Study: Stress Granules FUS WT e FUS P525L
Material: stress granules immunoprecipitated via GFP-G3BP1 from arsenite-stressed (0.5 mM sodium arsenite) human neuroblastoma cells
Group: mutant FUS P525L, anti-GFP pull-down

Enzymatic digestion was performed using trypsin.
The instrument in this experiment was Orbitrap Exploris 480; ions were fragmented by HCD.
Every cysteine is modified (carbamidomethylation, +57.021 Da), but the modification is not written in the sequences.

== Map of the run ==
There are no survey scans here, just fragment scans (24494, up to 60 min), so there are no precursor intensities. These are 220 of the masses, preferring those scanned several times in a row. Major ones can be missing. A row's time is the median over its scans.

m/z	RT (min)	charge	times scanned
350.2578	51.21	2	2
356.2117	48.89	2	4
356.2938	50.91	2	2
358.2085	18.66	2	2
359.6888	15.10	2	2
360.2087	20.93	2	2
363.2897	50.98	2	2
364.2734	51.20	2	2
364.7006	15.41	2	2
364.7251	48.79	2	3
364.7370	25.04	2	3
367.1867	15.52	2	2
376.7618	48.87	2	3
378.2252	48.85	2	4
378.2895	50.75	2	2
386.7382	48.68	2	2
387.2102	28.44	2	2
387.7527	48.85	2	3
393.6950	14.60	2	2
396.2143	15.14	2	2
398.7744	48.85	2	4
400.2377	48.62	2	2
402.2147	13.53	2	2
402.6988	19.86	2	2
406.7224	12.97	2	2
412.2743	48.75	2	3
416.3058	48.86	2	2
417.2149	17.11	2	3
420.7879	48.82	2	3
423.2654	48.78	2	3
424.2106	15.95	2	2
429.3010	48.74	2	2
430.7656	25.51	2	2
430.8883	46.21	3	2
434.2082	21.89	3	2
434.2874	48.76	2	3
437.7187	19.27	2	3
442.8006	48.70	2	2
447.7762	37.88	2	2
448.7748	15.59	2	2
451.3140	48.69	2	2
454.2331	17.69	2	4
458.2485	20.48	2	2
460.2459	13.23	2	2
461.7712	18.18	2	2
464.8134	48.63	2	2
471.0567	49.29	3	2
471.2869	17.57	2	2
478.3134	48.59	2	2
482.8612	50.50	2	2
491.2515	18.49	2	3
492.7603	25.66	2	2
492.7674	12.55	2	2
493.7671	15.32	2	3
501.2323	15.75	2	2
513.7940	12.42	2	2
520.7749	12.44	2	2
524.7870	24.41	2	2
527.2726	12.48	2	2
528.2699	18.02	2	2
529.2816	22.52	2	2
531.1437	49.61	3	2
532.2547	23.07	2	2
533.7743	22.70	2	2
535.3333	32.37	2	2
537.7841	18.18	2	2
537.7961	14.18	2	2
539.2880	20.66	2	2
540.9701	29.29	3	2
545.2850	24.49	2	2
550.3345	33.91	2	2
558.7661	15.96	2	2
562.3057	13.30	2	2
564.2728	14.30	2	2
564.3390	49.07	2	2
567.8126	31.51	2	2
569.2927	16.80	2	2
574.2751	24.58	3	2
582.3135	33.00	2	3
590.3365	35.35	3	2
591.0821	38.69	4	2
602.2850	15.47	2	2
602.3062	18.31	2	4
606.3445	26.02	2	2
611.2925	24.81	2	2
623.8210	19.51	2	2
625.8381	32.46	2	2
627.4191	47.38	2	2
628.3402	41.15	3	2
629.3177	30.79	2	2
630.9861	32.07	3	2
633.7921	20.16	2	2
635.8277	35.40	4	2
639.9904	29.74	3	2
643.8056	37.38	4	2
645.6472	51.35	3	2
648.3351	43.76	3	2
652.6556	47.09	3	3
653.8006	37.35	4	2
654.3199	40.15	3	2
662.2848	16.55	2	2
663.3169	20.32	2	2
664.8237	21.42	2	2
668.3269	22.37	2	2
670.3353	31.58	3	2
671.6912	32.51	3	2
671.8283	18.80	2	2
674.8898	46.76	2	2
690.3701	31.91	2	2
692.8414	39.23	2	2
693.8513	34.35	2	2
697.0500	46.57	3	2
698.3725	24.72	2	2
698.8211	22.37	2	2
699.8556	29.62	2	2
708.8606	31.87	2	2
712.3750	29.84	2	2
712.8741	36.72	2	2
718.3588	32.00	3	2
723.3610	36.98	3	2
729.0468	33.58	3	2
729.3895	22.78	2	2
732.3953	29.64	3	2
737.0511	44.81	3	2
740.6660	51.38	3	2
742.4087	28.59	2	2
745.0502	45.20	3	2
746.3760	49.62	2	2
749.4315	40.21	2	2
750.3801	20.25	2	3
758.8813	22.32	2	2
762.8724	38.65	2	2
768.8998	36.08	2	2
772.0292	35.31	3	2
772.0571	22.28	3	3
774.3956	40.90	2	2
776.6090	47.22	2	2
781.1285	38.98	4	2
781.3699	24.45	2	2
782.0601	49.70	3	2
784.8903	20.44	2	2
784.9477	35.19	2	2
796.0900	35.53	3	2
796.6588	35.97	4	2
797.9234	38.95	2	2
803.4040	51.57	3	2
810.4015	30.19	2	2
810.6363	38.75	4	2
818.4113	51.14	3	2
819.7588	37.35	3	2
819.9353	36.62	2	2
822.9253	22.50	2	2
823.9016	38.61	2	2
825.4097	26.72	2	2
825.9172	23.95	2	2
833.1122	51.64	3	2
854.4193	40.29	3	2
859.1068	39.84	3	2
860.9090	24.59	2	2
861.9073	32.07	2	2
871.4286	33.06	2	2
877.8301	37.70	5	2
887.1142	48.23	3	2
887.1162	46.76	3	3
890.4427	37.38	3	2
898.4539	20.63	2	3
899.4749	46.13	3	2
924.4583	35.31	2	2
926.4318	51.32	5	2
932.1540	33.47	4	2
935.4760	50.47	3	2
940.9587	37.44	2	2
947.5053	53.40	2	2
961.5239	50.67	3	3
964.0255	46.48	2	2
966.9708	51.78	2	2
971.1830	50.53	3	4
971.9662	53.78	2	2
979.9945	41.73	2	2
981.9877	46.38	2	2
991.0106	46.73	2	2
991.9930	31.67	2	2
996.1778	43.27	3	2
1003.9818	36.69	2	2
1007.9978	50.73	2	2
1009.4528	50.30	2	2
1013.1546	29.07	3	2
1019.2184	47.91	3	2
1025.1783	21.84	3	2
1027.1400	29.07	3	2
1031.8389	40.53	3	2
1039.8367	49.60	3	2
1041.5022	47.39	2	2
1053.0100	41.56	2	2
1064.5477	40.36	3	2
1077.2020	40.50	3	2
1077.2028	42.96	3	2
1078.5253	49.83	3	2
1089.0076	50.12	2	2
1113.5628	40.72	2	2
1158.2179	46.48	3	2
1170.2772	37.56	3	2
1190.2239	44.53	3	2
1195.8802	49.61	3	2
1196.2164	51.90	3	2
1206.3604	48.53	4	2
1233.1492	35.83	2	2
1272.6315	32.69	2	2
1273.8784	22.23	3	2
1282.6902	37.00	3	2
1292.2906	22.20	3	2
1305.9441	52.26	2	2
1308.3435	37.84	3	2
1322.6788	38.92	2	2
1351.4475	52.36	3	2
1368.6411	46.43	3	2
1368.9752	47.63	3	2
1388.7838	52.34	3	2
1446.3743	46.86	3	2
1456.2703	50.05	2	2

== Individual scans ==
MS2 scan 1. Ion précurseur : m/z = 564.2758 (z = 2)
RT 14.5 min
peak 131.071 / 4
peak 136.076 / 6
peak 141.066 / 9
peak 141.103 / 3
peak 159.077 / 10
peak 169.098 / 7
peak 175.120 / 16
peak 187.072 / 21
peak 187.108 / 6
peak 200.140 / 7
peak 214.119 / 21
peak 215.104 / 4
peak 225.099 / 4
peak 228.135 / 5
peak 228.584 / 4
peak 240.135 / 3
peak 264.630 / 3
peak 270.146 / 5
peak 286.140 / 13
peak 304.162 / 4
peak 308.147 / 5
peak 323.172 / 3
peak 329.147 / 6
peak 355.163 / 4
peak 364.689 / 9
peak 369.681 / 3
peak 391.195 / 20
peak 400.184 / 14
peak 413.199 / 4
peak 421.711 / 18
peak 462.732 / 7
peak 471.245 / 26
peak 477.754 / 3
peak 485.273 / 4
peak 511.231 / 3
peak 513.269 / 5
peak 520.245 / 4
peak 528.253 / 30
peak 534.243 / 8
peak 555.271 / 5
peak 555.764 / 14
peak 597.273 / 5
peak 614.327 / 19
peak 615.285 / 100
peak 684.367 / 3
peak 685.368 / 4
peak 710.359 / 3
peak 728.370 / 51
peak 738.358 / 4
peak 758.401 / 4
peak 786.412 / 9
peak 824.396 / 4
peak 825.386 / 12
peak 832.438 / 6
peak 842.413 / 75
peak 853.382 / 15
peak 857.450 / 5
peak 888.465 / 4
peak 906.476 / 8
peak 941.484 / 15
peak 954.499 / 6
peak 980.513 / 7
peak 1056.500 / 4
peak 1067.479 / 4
Proposed sequence: ADVNLSHSER - confident
What each peak is:
| m/z | ion |
|---|---|
| 159.077 | a2 |
| 175.120 | y1 |
| 187.072 | b2 |
| 187.108 | internal DV-CO |
| 200.140 | internal NL-CO |
| 214.119 | internal VN |
| 215.104 | internal DV |
| 225.099 | internal SH |
| 228.135 | internal NL |
| 286.140 | b3 |
| 304.162 | y2 |
| 308.147 | y5^2 |
| 329.147 | internal DVN |
| 364.689 | y6^2 |
| 391.195 | y3 |
| 400.184 | b4 |
| 413.199 | y7-NH3^2 |
| 421.711 | y7^2 |
| 462.732 | y8-NH3^2 |
| 471.245 | y8^2 |
| 485.273 | a5 |
| 511.231 | y4-NH3 |
| 513.269 | b5 |
| 520.245 | y9-NH3^2 |
| 528.253 | y4 |
| 555.271 | parent-H2O^2 |
| 555.764 | parent-NH3^2 |
| 597.273 | y5-H2O |
| 615.285 | y5 |
| 710.359 | y6-H2O |
| 728.370 | y6 |
| 824.396 | b8 |
| 825.386 | y7-NH3 |
| 842.413 | y7 |
| 941.484 | y8 |
| 1056.500 | y9 |

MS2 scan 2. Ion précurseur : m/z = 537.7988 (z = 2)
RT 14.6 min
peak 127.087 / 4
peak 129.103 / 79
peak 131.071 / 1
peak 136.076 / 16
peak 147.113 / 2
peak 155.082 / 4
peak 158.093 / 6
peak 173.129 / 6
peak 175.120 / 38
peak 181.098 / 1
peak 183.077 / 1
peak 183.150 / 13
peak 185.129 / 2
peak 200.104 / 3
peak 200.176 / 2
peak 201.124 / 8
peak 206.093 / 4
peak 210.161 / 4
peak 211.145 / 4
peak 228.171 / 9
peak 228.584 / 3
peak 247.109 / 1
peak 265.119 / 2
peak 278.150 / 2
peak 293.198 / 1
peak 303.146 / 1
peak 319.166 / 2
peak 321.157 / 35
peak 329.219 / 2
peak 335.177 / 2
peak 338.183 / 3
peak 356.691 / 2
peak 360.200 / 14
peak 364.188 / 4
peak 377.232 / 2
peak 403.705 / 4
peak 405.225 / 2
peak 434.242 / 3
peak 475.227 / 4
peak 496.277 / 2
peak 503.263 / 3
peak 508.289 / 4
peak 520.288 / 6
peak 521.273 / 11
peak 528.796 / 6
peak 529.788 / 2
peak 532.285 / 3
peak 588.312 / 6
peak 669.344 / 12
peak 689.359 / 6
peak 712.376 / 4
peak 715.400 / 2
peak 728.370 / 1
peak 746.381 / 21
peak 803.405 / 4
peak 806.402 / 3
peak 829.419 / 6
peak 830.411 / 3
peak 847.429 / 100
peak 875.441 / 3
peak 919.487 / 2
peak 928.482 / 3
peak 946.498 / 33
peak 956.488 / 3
Proposed sequence: KVTGTLDANR - confident
What each peak is:
| m/z | ion |
|---|---|
| 158.093 | y1-NH3 |
| 173.129 | internal VT-CO |
| 175.120 | y1 |
| 200.176 | a2 |
| 201.124 | internal VT |
| 210.161 | b2-H2O |
| 211.145 | b2-NH3 |
| 228.171 | b2 |
| 329.219 | b3 |
| 360.200 | y3 |
| 475.227 | y4 |
| 528.796 | parent-H2O^2 |
| 588.312 | y5 |
| 689.359 | y6 |
| 715.400 | b7 |
| 728.370 | y7-H2O |
| 746.381 | y7 |
| 829.419 | y8-H2O |
| 847.429 | y8 |
| 928.482 | y9-H2O |
| 946.498 | y9 |

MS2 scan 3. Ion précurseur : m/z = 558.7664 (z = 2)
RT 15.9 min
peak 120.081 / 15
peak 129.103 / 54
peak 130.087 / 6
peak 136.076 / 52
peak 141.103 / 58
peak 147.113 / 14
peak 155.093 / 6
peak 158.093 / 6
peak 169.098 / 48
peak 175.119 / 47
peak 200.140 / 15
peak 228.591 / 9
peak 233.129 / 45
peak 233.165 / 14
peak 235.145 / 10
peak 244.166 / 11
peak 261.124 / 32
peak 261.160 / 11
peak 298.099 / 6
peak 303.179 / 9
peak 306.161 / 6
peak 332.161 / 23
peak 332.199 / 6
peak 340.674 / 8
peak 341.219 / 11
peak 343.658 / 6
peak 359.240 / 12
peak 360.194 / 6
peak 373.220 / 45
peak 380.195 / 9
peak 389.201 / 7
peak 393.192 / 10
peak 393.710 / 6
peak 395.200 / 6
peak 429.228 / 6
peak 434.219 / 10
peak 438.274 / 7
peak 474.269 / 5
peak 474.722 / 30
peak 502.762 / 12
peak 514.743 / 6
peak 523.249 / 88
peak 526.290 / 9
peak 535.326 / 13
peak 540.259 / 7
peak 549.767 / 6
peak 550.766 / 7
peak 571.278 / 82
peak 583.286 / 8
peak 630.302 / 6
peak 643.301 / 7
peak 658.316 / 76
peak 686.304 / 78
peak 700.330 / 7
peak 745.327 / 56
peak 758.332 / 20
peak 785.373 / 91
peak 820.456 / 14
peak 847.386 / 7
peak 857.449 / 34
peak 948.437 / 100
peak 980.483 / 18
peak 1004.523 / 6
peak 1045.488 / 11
Proposed sequence: APYVDHQMR - confident
What each peak is:
| m/z | ion |
|---|---|
| 136.076 | imm Y |
| 141.103 | a2 |
| 158.093 | y1-NH3 |
| 169.098 | b2 |
| 175.119 | y1 |
| 233.129 | internal PY-CO |
| 261.124 | internal PY |
| 306.161 | y2 |
| 332.161 | b3 |
| 343.658 | y5^2 |
| 360.194 | internal PYV |
| 393.192 | y6^2 |
| 434.219 | y3 |
| 474.722 | y7^2 |
| 523.249 | y8^2 |
| 549.767 | parent-H2O^2 |
| 571.278 | y4 |
| 686.304 | y5 |
| 785.373 | y6 |
| 948.437 | y7 |
| 1045.488 | y8 |

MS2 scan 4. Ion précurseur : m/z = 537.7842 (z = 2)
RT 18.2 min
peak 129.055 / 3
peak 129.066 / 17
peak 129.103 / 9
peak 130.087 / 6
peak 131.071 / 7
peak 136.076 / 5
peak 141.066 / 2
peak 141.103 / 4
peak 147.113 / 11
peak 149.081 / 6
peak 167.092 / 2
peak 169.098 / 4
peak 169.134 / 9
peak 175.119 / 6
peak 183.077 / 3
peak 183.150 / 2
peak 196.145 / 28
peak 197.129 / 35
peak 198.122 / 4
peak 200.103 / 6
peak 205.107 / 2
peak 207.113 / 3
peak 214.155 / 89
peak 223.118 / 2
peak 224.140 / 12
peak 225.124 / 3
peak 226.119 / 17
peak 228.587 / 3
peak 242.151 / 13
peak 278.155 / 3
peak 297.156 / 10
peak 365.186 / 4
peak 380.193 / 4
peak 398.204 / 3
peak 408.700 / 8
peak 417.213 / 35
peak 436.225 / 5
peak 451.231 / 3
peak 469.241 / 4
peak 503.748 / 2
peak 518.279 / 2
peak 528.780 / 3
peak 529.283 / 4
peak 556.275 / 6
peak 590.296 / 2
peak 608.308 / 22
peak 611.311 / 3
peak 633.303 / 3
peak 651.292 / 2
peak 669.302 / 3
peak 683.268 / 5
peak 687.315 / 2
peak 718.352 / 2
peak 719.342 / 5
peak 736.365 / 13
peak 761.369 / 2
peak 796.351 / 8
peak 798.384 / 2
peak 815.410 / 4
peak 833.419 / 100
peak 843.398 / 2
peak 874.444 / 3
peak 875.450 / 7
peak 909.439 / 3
Proposed sequence: QIPQATASMK - confident
What each peak is:
| m/z | ion |
|---|---|
| 129.103 | y1-H2O |
| 130.087 | y1-NH3 |
| 147.113 | y1 |
| 198.122 | internal PQ-CO |
| 200.103 | internal QA |
| 214.155 | a2 |
| 224.140 | b2-H2O |
| 225.124 | b2-NH3 |
| 226.119 | internal PQ |
| 242.151 | b2 |
| 278.155 | y2 |
| 297.156 | internal PQA |
| 365.186 | y3 |
| 398.204 | internal PQAT |
| 408.700 | y8-NH3^2 |
| 417.213 | y8^2 |
| 436.225 | y4 |
| 469.241 | internal PQATA |
| 528.780 | parent-H2O^2 |
| 556.275 | internal PQATAS |
| 590.296 | y6-H2O |
| 608.308 | y6 |
| 718.352 | y7-H2O |
| 719.342 | y7-NH3 |
| 736.365 | y7 |
| 815.410 | y8-H2O |
| 833.419 | y8 |

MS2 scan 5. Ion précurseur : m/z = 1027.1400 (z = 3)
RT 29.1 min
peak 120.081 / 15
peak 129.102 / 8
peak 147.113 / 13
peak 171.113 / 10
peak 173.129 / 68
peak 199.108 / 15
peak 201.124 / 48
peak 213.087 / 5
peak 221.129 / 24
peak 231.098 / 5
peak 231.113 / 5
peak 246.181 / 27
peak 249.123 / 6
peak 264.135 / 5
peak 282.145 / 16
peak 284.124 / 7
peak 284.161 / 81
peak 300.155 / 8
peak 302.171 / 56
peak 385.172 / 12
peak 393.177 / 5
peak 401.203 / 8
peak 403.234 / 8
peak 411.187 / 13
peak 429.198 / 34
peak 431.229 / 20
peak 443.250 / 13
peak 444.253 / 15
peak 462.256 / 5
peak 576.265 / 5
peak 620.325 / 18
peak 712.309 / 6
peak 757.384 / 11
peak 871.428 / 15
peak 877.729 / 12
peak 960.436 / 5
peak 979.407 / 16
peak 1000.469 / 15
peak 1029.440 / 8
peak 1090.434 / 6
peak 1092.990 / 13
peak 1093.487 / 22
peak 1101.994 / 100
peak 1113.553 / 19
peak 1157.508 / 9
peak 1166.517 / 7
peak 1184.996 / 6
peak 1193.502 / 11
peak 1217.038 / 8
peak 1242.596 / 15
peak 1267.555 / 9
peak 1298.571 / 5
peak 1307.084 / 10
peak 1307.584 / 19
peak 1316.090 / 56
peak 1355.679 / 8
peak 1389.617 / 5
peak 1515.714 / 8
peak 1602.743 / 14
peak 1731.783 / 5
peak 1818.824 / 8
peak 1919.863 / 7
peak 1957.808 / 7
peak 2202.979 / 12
Proposed sequence: SITFPTTEPGETSESCLELENHGTTDVK - confident
What each peak is:
| m/z | ion |
|---|---|
| 120.081 | imm F |
| 129.102 | y1-H2O |
| 147.113 | y1 |
| 171.113 | internal PT-CO |
| 173.129 | a2 |
| 199.108 | internal PT |
| 201.124 | b2 |
| 213.087 | internal TE-H2O |
| 221.129 | internal TF-CO |
| 231.098 | internal TE |
| 231.113 | internal TF-H2O |
| 246.181 | y2 |
| 249.123 | internal TF |
| 282.145 | internal PTT-H2O |
| 284.124 | internal EPG |
| 284.161 | b3-H2O |
| 300.155 | internal PTT |
| 302.171 | b3 |
| 385.172 | internal TEPG |
| 429.198 | internal PTTE |
| 431.229 | b4-H2O |
| 462.256 | y4 |
| 620.325 | y6 |
| 757.384 | y7 |
| 871.428 | y8 |
| 960.436 | y17^2 |
| 1000.469 | y9 |
| 1092.990 | y20-H2O^2 |
| 1093.487 | y20-NH3^2 |
| 1101.994 | y20^2 |
| 1113.553 | y10 |
| 1157.508 | y21-H2O^2 |
| 1166.517 | y21^2 |
| 1217.038 | y22^2 |
| 1242.596 | y11 |
| 1267.555 | y23^2 |
| 1307.084 | y24-H2O^2 |
| 1307.584 | y24-NH3^2 |
| 1316.090 | y24^2 |
| 1355.679 | y12 |
| 1389.617 | y25^2 |
| 1515.714 | y13 |
| 1602.743 | y14 |
| 1731.783 | y15 |
| 1818.824 | y16 |
| 1919.863 | y17 |
| 2202.979 | y20 |

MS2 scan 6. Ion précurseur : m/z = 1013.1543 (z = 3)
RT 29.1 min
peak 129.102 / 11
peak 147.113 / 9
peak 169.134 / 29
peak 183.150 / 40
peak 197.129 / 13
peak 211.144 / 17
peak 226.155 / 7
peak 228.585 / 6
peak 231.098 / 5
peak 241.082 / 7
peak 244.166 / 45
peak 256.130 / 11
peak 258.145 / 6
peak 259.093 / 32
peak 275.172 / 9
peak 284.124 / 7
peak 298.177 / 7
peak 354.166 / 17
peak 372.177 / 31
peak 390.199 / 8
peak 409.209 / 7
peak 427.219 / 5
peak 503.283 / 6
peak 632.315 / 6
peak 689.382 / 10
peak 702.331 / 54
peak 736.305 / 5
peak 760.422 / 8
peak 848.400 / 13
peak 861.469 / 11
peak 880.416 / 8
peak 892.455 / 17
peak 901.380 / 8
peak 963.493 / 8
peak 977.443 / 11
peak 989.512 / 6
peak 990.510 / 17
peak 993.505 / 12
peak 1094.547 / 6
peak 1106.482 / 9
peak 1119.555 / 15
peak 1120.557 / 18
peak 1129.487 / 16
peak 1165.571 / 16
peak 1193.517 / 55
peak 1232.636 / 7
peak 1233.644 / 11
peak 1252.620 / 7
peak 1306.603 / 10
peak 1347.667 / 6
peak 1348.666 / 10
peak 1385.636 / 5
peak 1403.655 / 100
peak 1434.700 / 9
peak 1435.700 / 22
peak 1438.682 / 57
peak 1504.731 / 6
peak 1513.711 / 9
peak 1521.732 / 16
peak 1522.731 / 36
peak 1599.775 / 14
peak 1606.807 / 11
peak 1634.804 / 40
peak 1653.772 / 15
Proposed sequence: SSVSDAPVHITASGEPVPISEESEELDQK - confident
What each peak is:
| m/z | ion |
|---|---|
| 129.102 | y1-H2O |
| 147.113 | y1 |
| 169.134 | internal PV-CO |
| 183.150 | internal PI-CO |
| 197.129 | internal PV |
| 211.144 | internal PI |
| 231.098 | internal EE-CO |
| 241.082 | internal EE-H2O |
| 256.130 | b3-H2O |
| 258.145 | y2-NH3 |
| 259.093 | internal EE |
| 275.172 | y2 |
| 284.124 | internal DAP |
| 298.177 | internal PIS |
| 354.166 | internal EEL-H2O |
| 372.177 | internal EEL |
| 390.199 | y3 |
| 427.219 | internal PISE |
| 503.283 | y4 |
| 702.331 | y12^2 |
| 848.400 | y7 |
| 880.416 | b9 |
| 977.443 | y8 |
| 993.505 | b10 |
| 1094.547 | b11 |
| 1106.482 | y9 |
| 1193.517 | y10 |
| 1252.620 | b13 |
| 1306.603 | y11 |
| 1385.636 | y12-H2O |
| 1403.655 | y12 |
| 1438.682 | b15 |
| 1599.775 | y14 |
| 1606.807 | a17 |
| 1634.804 | b17 |

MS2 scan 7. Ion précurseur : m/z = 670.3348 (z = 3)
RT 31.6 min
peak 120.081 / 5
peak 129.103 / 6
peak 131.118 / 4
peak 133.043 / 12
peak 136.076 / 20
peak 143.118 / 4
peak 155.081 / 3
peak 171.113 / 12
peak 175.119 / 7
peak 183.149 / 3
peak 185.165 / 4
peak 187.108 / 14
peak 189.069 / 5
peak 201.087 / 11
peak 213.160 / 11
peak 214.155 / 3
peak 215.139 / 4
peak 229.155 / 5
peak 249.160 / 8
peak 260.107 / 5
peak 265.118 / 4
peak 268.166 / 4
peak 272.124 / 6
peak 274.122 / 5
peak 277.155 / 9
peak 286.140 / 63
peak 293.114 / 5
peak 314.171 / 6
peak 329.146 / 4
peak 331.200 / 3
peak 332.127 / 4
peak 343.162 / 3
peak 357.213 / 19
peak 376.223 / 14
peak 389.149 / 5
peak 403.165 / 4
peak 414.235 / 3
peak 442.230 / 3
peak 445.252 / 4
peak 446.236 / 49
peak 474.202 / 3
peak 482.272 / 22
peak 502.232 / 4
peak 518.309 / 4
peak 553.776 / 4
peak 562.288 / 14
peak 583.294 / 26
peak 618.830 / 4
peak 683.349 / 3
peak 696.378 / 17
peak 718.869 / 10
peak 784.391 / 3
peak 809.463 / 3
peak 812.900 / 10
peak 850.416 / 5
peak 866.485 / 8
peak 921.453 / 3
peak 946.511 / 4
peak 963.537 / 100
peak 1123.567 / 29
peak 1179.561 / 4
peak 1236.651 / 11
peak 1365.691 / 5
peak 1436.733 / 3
Proposed sequence: LGDVGMAELCPGLLHPSSR - confident
What each peak is:
| m/z | ion |
|---|---|
| 133.043 | imm C(cam) |
| 143.118 | a2 |
| 155.081 | internal PG |
| 171.113 | b2 |
| 175.119 | y1 |
| 189.069 | internal GM |
| 201.087 | internal AE |
| 260.107 | internal GMA |
| 268.166 | internal PGL |
| 272.124 | internal GDV |
| 274.122 | internal LC |
| 286.140 | b3 |
| 314.171 | internal AEL |
| 329.146 | internal GDVG |
| 332.127 | internal MAE |
| 389.149 | internal GMAE |
| 403.165 | internal ELC |
| 414.235 | a5 |
| 442.230 | b5 |
| 446.236 | y4 |
| 474.202 | internal AELC |
| 482.272 | y9^2 |
| 518.309 | internal PGLLH |
| 553.776 | y10-NH3^2 |
| 562.288 | y10^2 |
| 583.294 | y5 |
| 618.830 | y11^2 |
| 683.349 | y12^2 |
| 696.378 | y6 |
| 718.869 | y13^2 |
| 784.391 | y14^2 |
| 809.463 | y7 |
| 812.900 | y15^2 |
| 866.485 | y8 |
| 946.511 | y9-NH3 |
| 963.537 | y9 |
| 1123.567 | y10 |
| 1236.651 | y11 |
| 1365.691 | y12 |
| 1436.733 | y13 |

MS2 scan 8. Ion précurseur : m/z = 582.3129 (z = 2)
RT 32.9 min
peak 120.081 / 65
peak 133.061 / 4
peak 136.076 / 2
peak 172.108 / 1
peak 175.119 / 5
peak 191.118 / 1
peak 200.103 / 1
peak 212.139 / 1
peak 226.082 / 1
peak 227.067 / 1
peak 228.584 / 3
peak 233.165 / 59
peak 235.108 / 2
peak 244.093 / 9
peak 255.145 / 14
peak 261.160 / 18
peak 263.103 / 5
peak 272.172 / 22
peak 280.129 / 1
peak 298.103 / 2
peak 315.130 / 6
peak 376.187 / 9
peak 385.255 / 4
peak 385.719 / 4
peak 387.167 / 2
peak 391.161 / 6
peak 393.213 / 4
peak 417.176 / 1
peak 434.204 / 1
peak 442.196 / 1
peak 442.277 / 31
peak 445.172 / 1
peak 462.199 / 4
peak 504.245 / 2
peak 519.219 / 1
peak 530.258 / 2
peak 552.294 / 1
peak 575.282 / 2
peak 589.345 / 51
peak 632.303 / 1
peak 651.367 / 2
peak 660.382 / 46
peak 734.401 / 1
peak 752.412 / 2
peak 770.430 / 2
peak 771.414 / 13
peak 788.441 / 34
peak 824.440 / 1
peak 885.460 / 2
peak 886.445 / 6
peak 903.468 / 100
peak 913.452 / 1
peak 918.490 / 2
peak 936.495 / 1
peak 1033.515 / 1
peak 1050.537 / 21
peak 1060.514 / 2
Proposed sequence: LFDQAFGLPR - confident
What each peak is:
| m/z | ion |
|---|---|
| 120.081 | imm F |
| 172.108 | internal QA-CO |
| 175.119 | y1 |
| 200.103 | internal QA |
| 233.165 | a2 |
| 235.108 | internal FD-CO |
| 244.093 | internal DQ |
| 255.145 | y2-NH3 |
| 261.160 | b2 |
| 263.103 | internal FD |
| 272.172 | y2 |
| 315.130 | internal DQA |
| 376.187 | b3 |
| 385.255 | y3 |
| 391.161 | internal FDQ |
| 442.277 | y4 |
| 462.199 | internal FDQA |
| 504.245 | b4 |
| 575.282 | b5 |
| 589.345 | y5 |
| 660.382 | y6 |
| 771.414 | y7-NH3 |
| 788.441 | y7 |
| 885.460 | y8-H2O |
| 886.445 | y8-NH3 |
| 903.468 | y8 |
| 1033.515 | y9-NH3 |
| 1050.537 | y9 |

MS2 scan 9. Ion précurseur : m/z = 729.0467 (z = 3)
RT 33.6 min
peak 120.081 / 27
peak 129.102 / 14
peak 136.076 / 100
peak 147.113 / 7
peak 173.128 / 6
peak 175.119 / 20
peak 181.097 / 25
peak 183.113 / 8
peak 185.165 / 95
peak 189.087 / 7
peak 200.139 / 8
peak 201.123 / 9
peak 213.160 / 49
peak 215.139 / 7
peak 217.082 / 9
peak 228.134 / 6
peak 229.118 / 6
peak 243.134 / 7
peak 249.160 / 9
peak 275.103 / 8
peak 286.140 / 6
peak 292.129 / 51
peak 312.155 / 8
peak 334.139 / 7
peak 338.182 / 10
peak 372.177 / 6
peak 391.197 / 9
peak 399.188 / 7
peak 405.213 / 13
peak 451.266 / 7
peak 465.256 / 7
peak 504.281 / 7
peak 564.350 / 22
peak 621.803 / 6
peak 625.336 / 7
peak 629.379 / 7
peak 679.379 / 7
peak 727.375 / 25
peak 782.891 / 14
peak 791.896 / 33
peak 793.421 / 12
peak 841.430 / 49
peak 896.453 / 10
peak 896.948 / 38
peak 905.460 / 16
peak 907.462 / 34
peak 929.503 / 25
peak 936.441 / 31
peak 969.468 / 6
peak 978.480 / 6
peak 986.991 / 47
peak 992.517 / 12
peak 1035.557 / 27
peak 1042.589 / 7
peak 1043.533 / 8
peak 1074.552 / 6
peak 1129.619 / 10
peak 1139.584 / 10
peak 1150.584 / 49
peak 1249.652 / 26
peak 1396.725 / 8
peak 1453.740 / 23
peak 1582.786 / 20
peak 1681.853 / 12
Proposed sequence: VLYQVEGFVDKNNDLLYR - confident
What each peak is:
| m/z | ion |
|---|---|
| 120.081 | imm F |
| 136.076 | imm Y |
| 175.119 | y1 |
| 185.165 | a2 |
| 200.139 | internal QV-CO |
| 201.123 | internal VE-CO |
| 213.160 | b2 |
| 228.134 | internal QV |
| 229.118 | internal VE |
| 286.140 | internal VEG |
| 292.129 | internal YQ |
| 334.139 | internal EGF |
| 338.182 | y2 |
| 391.197 | internal YQV |
| 405.213 | internal LYQ |
| 451.266 | y3 |
| 504.281 | b4 |
| 564.350 | y4 |
| 625.336 | y10^2 |
| 679.379 | y5 |
| 727.375 | y12^2 |
| 782.891 | y13-H2O^2 |
| 791.896 | y13^2 |
| 793.421 | y6 |
| 841.430 | y14^2 |
| 896.453 | y15-H2O^2 |
| 896.948 | y15-NH3^2 |
| 905.460 | y15^2 |
| 907.462 | y7 |
| 978.480 | y16-NH3^2 |
| 986.991 | y16^2 |
| 1035.557 | b9 |
| 1043.533 | y17^2 |
| 1150.584 | b10 |
| 1249.652 | y10 |
| 1396.725 | y11 |
| 1453.740 | y12 |
| 1582.786 | y13 |
| 1681.853 | y14 |

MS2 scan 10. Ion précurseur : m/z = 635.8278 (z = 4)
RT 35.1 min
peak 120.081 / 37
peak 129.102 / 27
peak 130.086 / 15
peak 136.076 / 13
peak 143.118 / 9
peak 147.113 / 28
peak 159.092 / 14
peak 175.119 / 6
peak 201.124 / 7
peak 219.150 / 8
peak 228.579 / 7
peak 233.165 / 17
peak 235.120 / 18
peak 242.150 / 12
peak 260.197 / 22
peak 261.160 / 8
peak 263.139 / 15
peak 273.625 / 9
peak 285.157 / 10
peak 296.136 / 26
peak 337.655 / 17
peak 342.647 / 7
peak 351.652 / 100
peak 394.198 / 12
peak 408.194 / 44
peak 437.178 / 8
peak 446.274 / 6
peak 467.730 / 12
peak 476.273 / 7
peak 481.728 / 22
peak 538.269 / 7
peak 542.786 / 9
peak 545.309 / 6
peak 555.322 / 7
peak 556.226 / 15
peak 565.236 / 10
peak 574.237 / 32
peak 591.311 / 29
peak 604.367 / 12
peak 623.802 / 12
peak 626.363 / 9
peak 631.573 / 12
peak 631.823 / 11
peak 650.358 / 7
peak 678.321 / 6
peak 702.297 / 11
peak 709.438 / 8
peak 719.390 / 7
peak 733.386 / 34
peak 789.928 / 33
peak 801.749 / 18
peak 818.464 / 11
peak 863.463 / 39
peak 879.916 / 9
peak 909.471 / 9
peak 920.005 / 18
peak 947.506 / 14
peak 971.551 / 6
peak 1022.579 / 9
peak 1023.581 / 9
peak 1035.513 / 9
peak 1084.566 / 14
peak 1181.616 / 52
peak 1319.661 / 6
Proposed sequence: HPDSHQLFIGNLPHEVDKSELK - confident
What each peak is:
| m/z | ion |
|---|---|
| 120.081 | imm F |
| 129.102 | y1-H2O |
| 130.086 | y1-NH3 |
| 147.113 | y1 |
| 233.165 | internal LF-CO |
| 235.120 | b2 |
| 242.150 | internal QL |
| 260.197 | y2 |
| 261.160 | internal LF |
| 285.157 | internal IGN |
| 342.647 | b6-H2O^2 |
| 351.652 | b6^2 |
| 408.194 | b7^2 |
| 437.178 | b4 |
| 476.273 | y4 |
| 481.728 | b8^2 |
| 538.269 | b9^2 |
| 542.786 | y9^2 |
| 556.226 | b5-H2O |
| 565.236 | internal PDSHQ |
| 574.237 | b5 |
| 591.311 | y10^2 |
| 604.367 | y5 |
| 623.802 | b11^2 |
| 631.573 | parent-NH3^4 |
| 631.823 | parent-NH3^4 iso1 |
| 678.321 | internal PDSHQL |
| 702.297 | b6 |
| 719.390 | y6 |
| 733.386 | y13^2 |
| 789.928 | y14^2 |
| 801.749 | y21^3 |
| 818.464 | y7 |
| 863.463 | y15^2 |
| 920.005 | y16^2 |
| 947.506 | y8 |
| 1084.566 | y9 |
| 1181.616 | y10 |

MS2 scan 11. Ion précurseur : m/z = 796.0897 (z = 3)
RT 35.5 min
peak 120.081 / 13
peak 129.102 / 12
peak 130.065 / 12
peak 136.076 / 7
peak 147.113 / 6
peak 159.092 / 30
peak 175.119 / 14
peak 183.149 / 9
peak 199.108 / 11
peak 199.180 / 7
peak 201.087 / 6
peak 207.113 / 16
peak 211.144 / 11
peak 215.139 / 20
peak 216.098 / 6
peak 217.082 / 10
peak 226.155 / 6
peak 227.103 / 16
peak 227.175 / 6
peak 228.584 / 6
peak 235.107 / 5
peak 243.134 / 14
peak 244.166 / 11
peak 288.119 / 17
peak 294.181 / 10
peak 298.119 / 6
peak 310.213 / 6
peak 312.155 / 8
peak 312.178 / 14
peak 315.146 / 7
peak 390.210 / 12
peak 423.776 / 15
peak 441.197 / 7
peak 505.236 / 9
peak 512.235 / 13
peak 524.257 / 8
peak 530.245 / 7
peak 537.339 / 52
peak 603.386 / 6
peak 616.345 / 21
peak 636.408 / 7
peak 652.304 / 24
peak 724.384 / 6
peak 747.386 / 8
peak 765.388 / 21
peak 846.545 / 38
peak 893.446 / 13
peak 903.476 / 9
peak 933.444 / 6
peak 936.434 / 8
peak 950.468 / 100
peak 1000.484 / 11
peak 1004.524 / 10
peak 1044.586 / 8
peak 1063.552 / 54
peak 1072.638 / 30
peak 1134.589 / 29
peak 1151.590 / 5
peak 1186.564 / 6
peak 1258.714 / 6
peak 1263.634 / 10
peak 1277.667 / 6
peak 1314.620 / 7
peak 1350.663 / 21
Proposed sequence: EKEELIEEWQPEPLVPPVPK - fairly confident
What each peak is:
| m/z | ion |
|---|---|
| 129.102 | y1-H2O |
| 147.113 | y1 |
| 159.092 | imm W |
| 226.155 | y2-H2O |
| 244.166 | y2 |
| 294.181 | internal VPP |
| 310.213 | internal PLV |
| 423.776 | y8^2 |
| 537.339 | y5 |
| 603.386 | internal PLVPPV |
| 636.408 | y6 |
| 724.384 | b6-H2O |
| 846.545 | y8 |
| 1000.484 | b8 |
| 1072.638 | y10 |
| 1186.564 | b9 |
| 1314.620 | b10 |

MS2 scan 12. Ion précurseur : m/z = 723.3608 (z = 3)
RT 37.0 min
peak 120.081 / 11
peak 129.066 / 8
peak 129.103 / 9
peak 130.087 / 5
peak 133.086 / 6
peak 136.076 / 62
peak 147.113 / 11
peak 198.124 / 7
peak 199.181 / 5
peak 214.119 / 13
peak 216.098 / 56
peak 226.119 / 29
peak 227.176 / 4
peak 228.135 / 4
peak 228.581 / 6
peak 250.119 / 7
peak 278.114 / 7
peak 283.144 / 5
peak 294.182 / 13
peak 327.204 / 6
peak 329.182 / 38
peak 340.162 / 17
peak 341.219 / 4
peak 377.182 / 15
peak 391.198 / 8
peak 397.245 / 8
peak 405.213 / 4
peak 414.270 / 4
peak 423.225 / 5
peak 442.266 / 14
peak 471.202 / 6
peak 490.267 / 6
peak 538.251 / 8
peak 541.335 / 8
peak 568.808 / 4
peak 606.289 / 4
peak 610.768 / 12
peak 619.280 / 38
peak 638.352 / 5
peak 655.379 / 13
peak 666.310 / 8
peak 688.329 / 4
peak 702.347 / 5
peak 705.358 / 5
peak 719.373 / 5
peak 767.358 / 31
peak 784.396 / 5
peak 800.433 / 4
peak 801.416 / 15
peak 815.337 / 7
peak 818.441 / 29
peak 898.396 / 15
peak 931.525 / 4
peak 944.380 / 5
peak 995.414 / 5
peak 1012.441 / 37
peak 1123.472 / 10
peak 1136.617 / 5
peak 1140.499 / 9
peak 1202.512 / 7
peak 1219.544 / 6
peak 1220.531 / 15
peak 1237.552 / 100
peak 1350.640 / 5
Proposed sequence: TNLIVNYLPQNMTQDEFK - confident
What each peak is:
| m/z | ion |
|---|---|
| 120.081 | imm F |
| 129.103 | y1-H2O |
| 130.087 | y1-NH3 |
| 136.076 | imm Y |
| 147.113 | y1 |
| 198.124 | internal PQ-CO |
| 199.181 | internal LI-CO |
| 214.119 | internal VN |
| 216.098 | b2 |
| 226.119 | internal PQ |
| 227.176 | internal LI |
| 228.135 | internal NL |
| 250.119 | internal NY-CO |
| 278.114 | internal NY |
| 294.182 | y2 |
| 327.204 | internal IVN |
| 329.182 | b3 |
| 340.162 | internal PQN |
| 341.219 | internal NLI |
| 377.182 | internal VNY |
| 391.198 | internal NYL |
| 405.213 | y3-H2O |
| 414.270 | a4 |
| 423.225 | y3 |
| 442.266 | b4 |
| 471.202 | internal PQNM |
| 490.267 | internal IVNY |
| 538.251 | y4 |
| 541.335 | b5 |
| 610.768 | y10-NH3^2 |
| 619.280 | y10^2 |
| 638.352 | b6-NH3 |
| 655.379 | b6 |
| 666.310 | y5 |
| 767.358 | y6 |
| 800.433 | b7-H2O |
| 801.416 | b7-NH3 |
| 818.441 | b7 |
| 898.396 | y7 |
| 931.525 | b8 |
| 995.414 | y8-NH3 |
| 1012.441 | y8 |
| 1123.472 | y9-NH3 |
| 1140.499 | y9 |
| 1219.544 | y10-H2O |
| 1220.531 | y10-NH3 |
| 1237.552 | y10 |
| 1350.640 | y11 |

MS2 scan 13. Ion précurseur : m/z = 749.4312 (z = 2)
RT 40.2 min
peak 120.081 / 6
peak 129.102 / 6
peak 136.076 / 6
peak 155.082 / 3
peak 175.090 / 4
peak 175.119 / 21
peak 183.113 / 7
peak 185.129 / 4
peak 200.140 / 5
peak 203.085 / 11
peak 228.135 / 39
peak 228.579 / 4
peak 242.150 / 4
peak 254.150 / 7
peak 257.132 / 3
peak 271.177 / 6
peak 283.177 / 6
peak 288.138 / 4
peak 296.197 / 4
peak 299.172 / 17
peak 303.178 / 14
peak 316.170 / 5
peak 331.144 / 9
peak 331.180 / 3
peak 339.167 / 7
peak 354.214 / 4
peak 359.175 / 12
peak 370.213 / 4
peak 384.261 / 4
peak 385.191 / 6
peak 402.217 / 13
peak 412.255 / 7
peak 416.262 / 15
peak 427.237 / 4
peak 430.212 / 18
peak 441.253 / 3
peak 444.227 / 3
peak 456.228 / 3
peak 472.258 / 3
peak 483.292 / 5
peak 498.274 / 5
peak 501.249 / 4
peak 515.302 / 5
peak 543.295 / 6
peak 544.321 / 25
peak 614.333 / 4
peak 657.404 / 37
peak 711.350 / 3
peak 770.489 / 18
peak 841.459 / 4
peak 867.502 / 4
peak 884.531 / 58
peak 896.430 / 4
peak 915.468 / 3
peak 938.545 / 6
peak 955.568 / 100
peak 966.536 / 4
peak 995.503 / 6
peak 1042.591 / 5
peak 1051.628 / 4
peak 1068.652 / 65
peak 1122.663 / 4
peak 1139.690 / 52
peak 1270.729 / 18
Proposed sequence: AGVMALANLLQIQR - confident
What each peak is:
| m/z | ion |
|---|---|
| 175.090 | internal MA-CO |
| 175.119 | y1 |
| 185.129 | internal AL |
| 200.140 | a3 |
| 203.085 | internal MA |
| 228.135 | b3 |
| 242.150 | internal LQ |
| 288.138 | internal GVM |
| 299.172 | internal LAN |
| 303.178 | y2 |
| 316.170 | internal MAL |
| 331.180 | a4 |
| 359.175 | b4 |
| 402.217 | a5 |
| 412.255 | internal LANL |
| 416.262 | y3 |
| 430.212 | b5 |
| 483.292 | internal LQIQ |
| 515.302 | a6 |
| 543.295 | b6 |
| 544.321 | y4 |
| 614.333 | b7 |
| 657.404 | y5 |
| 711.350 | b8-NH3 |
| 770.489 | y6 |
| 841.459 | b9 |
| 867.502 | y7-NH3 |
| 884.531 | y7 |
| 938.545 | y8-NH3 |
| 955.568 | y8 |
| 1051.628 | y9-NH3 |
| 1068.652 | y9 |
| 1122.663 | y10-NH3 |
| 1139.690 | y10 |
| 1270.729 | y11 |

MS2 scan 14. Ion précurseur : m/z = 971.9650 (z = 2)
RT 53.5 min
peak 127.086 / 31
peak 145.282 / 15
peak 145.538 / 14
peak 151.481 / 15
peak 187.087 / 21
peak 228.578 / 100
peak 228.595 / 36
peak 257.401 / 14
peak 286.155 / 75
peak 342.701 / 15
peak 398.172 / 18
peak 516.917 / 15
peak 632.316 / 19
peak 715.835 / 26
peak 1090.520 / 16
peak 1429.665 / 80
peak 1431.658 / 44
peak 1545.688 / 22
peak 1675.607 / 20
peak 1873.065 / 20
Proposed sequence: VWLDPNETNEIANANSR - tentative
What each peak is:
| m/z | ion |
|---|---|
| 286.155 | b2 |
| 632.316 | y6 |
| 1429.665 | y13 |

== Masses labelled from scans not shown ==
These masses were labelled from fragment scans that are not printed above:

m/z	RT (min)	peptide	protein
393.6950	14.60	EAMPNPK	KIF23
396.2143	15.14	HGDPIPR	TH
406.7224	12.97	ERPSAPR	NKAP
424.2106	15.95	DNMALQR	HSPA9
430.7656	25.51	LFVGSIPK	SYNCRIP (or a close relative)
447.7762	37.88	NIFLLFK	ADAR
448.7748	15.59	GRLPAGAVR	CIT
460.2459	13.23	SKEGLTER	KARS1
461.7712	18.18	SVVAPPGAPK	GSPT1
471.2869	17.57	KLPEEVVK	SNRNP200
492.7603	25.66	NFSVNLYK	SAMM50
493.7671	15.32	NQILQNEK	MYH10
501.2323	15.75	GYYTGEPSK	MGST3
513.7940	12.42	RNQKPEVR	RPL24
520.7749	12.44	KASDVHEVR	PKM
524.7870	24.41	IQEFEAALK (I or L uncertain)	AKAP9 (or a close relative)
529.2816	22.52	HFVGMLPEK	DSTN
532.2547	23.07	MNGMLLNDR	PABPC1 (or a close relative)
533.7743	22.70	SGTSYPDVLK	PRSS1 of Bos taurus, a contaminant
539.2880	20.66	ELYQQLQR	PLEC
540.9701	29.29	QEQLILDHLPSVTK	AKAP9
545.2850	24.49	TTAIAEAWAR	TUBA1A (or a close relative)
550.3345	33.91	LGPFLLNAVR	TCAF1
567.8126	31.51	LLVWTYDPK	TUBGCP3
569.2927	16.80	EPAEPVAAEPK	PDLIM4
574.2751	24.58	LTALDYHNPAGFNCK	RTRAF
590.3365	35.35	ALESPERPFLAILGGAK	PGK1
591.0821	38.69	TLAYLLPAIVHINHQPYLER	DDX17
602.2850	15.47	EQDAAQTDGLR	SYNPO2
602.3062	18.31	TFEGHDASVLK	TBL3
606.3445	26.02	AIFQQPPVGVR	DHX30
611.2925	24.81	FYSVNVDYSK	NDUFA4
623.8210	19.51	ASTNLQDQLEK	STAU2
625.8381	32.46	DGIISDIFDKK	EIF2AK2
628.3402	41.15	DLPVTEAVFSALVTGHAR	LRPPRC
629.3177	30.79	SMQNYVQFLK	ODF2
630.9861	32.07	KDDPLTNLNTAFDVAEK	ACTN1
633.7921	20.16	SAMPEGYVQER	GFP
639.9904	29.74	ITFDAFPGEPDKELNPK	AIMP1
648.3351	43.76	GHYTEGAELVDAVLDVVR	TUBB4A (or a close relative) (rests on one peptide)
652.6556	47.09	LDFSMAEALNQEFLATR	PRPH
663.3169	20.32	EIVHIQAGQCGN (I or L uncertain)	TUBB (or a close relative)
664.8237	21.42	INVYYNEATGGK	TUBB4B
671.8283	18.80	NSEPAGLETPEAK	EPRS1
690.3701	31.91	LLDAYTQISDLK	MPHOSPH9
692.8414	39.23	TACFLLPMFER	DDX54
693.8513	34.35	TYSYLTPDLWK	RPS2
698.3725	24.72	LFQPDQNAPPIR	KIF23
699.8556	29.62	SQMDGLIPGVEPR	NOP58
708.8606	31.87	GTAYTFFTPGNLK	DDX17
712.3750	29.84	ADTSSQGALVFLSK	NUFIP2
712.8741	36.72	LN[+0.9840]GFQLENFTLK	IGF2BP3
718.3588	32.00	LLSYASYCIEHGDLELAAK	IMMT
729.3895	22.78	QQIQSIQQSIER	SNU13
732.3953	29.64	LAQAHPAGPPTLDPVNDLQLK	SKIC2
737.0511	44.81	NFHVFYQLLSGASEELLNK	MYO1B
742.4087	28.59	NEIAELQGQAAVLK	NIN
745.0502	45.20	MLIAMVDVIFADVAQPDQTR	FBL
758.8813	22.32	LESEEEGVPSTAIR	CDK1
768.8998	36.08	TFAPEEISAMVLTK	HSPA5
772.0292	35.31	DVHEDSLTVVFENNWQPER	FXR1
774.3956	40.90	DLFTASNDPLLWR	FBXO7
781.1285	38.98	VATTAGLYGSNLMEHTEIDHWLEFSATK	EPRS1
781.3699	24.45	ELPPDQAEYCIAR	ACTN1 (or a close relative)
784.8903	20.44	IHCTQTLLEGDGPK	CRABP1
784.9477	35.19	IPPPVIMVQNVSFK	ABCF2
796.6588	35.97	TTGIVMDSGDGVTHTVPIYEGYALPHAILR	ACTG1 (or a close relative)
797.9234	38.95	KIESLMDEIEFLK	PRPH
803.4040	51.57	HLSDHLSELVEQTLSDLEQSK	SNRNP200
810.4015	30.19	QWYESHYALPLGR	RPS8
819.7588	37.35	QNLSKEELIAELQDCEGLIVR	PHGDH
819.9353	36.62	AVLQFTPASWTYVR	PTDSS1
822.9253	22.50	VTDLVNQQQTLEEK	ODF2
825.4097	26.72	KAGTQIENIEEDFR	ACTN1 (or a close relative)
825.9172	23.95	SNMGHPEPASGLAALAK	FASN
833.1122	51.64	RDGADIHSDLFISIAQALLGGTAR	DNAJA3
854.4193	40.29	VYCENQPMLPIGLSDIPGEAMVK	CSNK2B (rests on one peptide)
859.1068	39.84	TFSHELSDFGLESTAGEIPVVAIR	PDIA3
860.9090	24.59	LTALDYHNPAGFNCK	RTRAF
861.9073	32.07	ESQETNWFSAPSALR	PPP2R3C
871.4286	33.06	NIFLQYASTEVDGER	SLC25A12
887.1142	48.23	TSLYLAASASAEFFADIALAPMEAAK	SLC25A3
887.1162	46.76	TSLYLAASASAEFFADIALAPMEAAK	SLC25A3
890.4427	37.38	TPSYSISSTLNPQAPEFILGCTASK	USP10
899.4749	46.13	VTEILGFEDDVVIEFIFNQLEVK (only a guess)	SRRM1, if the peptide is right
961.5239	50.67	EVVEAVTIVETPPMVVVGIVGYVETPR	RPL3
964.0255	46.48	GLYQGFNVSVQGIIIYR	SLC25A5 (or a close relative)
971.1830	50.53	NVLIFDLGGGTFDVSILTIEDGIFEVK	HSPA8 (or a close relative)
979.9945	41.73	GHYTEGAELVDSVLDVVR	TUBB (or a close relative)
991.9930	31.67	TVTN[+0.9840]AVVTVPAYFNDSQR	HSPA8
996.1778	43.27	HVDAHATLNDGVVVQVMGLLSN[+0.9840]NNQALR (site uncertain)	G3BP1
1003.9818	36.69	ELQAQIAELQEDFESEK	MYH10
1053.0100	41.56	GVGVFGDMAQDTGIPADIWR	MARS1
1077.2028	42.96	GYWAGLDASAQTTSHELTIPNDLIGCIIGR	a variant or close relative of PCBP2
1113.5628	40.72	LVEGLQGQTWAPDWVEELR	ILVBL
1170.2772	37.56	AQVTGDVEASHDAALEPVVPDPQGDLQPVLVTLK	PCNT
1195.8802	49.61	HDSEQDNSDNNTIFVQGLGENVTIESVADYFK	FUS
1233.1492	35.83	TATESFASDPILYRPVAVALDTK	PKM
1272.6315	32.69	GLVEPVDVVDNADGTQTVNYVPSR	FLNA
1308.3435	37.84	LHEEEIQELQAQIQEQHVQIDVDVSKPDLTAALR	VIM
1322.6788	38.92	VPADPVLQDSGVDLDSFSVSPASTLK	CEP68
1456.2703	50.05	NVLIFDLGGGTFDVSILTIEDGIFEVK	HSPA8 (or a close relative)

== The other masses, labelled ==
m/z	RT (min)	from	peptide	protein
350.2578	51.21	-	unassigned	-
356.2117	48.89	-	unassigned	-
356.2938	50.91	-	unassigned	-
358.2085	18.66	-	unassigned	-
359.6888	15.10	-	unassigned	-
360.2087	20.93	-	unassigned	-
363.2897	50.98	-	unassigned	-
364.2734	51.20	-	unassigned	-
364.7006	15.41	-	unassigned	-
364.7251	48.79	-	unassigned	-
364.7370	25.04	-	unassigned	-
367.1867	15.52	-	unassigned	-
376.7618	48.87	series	probably a PEG-type polymer or detergent, in a series with steps of C2H4O	-
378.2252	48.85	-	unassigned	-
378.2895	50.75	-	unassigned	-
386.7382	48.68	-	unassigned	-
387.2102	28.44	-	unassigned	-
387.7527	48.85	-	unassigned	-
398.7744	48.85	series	probably a PEG-type polymer or detergent, in a series with steps of C2H4O	-
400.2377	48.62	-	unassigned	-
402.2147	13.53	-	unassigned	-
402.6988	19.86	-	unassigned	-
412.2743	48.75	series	probably a PEG-type polymer or detergent, in a series with steps of C2H4O	-
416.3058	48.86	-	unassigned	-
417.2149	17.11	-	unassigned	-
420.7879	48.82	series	probably a PEG-type polymer or detergent, in a series with steps of C2H4O	-
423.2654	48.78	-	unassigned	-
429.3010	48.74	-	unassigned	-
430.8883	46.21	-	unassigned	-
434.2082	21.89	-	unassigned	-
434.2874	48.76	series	probably a PEG-type polymer or detergent, in a series with steps of C2H4O	-
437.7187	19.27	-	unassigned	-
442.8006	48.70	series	probably a PEG-type polymer or detergent, in a series with steps of C2H4O	-
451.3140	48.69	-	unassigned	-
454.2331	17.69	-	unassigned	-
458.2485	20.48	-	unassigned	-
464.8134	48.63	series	probably a PEG-type polymer or detergent, in a series with steps of C2H4O	-
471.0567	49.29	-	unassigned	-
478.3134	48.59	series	probably a PEG-type polymer or detergent, in a series with steps of C2H4O	-
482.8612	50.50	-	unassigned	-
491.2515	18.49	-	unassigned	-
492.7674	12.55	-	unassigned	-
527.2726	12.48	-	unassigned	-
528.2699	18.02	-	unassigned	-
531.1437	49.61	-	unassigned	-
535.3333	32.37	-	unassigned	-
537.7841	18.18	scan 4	QIPQATASMK	PHGDH
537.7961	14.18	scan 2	KVTGTLDANR	FSCN1
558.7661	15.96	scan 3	APYVDHQMR	ALMS1
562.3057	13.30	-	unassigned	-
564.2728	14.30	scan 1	ADVNLSHSER	PCNT
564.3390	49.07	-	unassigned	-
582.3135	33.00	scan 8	LFDQAFGLPR	HSPB1
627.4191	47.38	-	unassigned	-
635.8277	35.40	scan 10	HPDSHQLFIGNLPHEVDKSELK	G3BP1
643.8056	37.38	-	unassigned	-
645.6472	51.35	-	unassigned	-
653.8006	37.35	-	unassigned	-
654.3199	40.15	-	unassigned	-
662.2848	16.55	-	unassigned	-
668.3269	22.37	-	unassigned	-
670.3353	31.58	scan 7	LGDVGMAELCPGLLHPSSR	RNH1
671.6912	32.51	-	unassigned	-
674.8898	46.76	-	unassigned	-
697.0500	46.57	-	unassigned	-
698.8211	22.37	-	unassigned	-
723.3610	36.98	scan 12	TNLIVNYLPQNMTQDEFK	ELAVL3
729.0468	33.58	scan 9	VLYQVEGFVDKNNDLLYR	MYO1B
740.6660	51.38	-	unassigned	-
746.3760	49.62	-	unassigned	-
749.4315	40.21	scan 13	AGVMALANLLQIQR	RTRAF
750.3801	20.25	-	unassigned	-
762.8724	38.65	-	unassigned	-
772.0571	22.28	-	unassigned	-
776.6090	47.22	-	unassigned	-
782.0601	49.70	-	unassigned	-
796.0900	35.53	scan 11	EKEELIEEWQPEPLVPPVPK	SPTLC1
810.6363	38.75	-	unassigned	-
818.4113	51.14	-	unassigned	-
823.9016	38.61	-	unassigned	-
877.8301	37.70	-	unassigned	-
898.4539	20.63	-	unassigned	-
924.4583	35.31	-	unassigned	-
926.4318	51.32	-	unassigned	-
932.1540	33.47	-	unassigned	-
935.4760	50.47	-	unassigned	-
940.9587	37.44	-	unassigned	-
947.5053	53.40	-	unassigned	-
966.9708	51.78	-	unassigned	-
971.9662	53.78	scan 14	VWLDPNETNEIANANSR (uncertain)	RPL19, if the peptide is right
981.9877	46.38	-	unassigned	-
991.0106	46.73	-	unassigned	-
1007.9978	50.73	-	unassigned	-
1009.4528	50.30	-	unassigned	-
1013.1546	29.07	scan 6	SSVSDAPVHITASGEPVPISEESEELDQK	CHD1
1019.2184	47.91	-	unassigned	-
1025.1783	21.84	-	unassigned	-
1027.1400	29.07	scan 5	SITFPTTEPGETSESCLELENHGTTDVK	CEP192
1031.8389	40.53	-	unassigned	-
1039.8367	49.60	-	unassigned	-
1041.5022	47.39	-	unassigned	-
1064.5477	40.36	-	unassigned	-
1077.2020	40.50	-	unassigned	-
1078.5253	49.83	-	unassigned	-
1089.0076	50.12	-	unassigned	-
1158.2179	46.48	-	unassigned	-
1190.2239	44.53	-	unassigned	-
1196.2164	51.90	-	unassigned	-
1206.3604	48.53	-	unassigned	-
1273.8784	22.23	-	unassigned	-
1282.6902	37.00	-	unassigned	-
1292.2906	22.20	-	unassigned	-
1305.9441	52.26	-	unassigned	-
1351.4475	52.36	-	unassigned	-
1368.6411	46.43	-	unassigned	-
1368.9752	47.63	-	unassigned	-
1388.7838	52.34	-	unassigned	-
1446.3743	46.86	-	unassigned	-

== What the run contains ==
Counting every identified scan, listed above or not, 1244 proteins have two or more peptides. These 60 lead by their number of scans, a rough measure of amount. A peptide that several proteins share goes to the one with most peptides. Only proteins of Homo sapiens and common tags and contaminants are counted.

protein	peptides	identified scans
Plectin (PLEC, Q15149)	141	161
A-kinase anchor protein 9 (AKAP9, Q99996)	122	151
Serine protease 1 (PRSS1, P00760, Bos taurus), a common contaminant	46	142
Pericentrin (PCNT, O95613)	101	132
Filamin-A (FLNA, P21333)	97	128
Actin, cytoplasmic 2 (ACTG1, P63261)	35	114
Myosin-10 (MYH10, P35580)	87	111
Alpha-actinin-1 (ACTN1, P12814)	60	106
Fatty acid synthase (FASN, P49327)	85	103
ADP/ATP translocase 2 (SLC25A5, P05141)	35	101
Ras GTPase-activating protein-binding protein 1 (G3BP1, Q13283)	36	98
Enhancer of mRNA-decapping protein 4 (EDC4, Q6P2E9)	61	96
MICOS complex subunit MIC60 (IMMT, Q16891)	48	93
Myosin-9 (MYH9, P35579)	64	90
Polyadenylate-binding protein 1 (PABPC1, P11940)	46	89
Bifunctional glutamate/proline--tRNA ligase (EPRS1, P07814)	65	85
Vimentin (VIM, P08670)	36	85
Peripherin (PRPH, P41219)	36	84
Centrosome-associated protein CEP250 (CEP250, Q9BV73)	66	81
Isoleucine--tRNA ligase, cytoplasmic (IARS1, P41252)	55	76
Heat shock cognate 71 kDa protein (HSPA8, P11142)	36	76
CCR4-NOT transcription complex subunit 1 (CNOT1, A5YKK6)	58	71
Centrosomal protein of 192 kDa (CEP192, Q8TEP8)	62	70
Stalled ribosome sensor GCN1 (GCN1, Q92616)	61	70
Kinesin-like protein KIF23 (KIF23, Q02241)	48	70
Pericentriolar material 1 protein (PCM1, Q15154)	52	69
Helicase MOV-10 (MOV10, Q9HCE1)	47	68
ATPase family AAA domain-containing protein 3A (ATAD3A, Q9NVI7)	35	68
Citron Rho-interacting kinase (CIT, O14578)	56	67
Kinesin-like protein KIF14 (KIF14, Q15058)	53	64
Clathrin heavy chain 1 (CLTC, Q00610)	53	63
Heat shock protein HSP 90-beta (HSP90AB1, P08238)	43	63
Elongation factor 2 (EEF2, P13639)	42	63
Elongation factor 1-alpha 1 (EEF1A1, P68104) (or a close relative)	22	61
Golgin subfamily A member 2 (GOLGA2, Q08379)	40	60
RNA-binding protein FXR1 (FXR1, P51114)	36	60
CDK5 regulatory subunit-associated protein 2 (CDK5RAP2, Q96SN8)	50	59
Tubulin alpha-1A chain (TUBA1A, Q71U36) (or a close relative)	31	59
Tubulin beta chain (TUBB, P07437)	27	59
Rootletin (CROCC, Q5TZA2)	48	55
Unconventional myosin-Ib (MYO1B, O43795)	40	55
Centrosome-associated protein 350 (CEP350, Q5VT06)	52	54
ATP-dependent RNA helicase DHX30 (DHX30, Q7L2E3)	49	54
3'-5' exoribonuclease HELZ2 (HELZ2, Q9BYK8)	49	54
Regulator of nonsense transcripts 1 (UPF1, Q92900)	42	54
Zinc finger CCCH domain-containing protein 7A (ZC3H7A, Q8IWR0)	45	53
Heterogeneous nuclear ribonucleoprotein M (HNRNPM, P52272)	39	53
Cytoplasmic dynein 1 heavy chain 1 (DYNC1H1, Q14204)	50	52
Synaptopodin-2 (SYNPO2, Q9UMS6)	45	52
Centrosomal protein of 128 kDa (CEP128, Q6ZU80)	41	52
Outer dense fiber protein 2 (ODF2, Q5BJF6)	33	51
Leucine-rich PPR motif-containing protein, mitochondrial (LRPPRC, P42704)	42	48
Dynein axonemal assembly factor 5 (DNAAF5, Q86Y56)	35	47
Rac GTPase-activating protein 1 (RACGAP1, Q9H0H5)	34	47
Neurofilament medium polypeptide (NEFM, P07197)	31	47
Structural maintenance of chromosomes protein 1A (SMC1A, Q14683)	41	46
Probable ATP-dependent RNA helicase DDX17 (DDX17, Q92841)	31	46
Unconventional myosin-Va (MYO5A, Q9Y4I1)	41	45
Structural maintenance of chromosomes protein 3 (SMC3, Q9UQE7)	37	45
Centrosomal protein of 152 kDa (CEP152, O94986)	40	44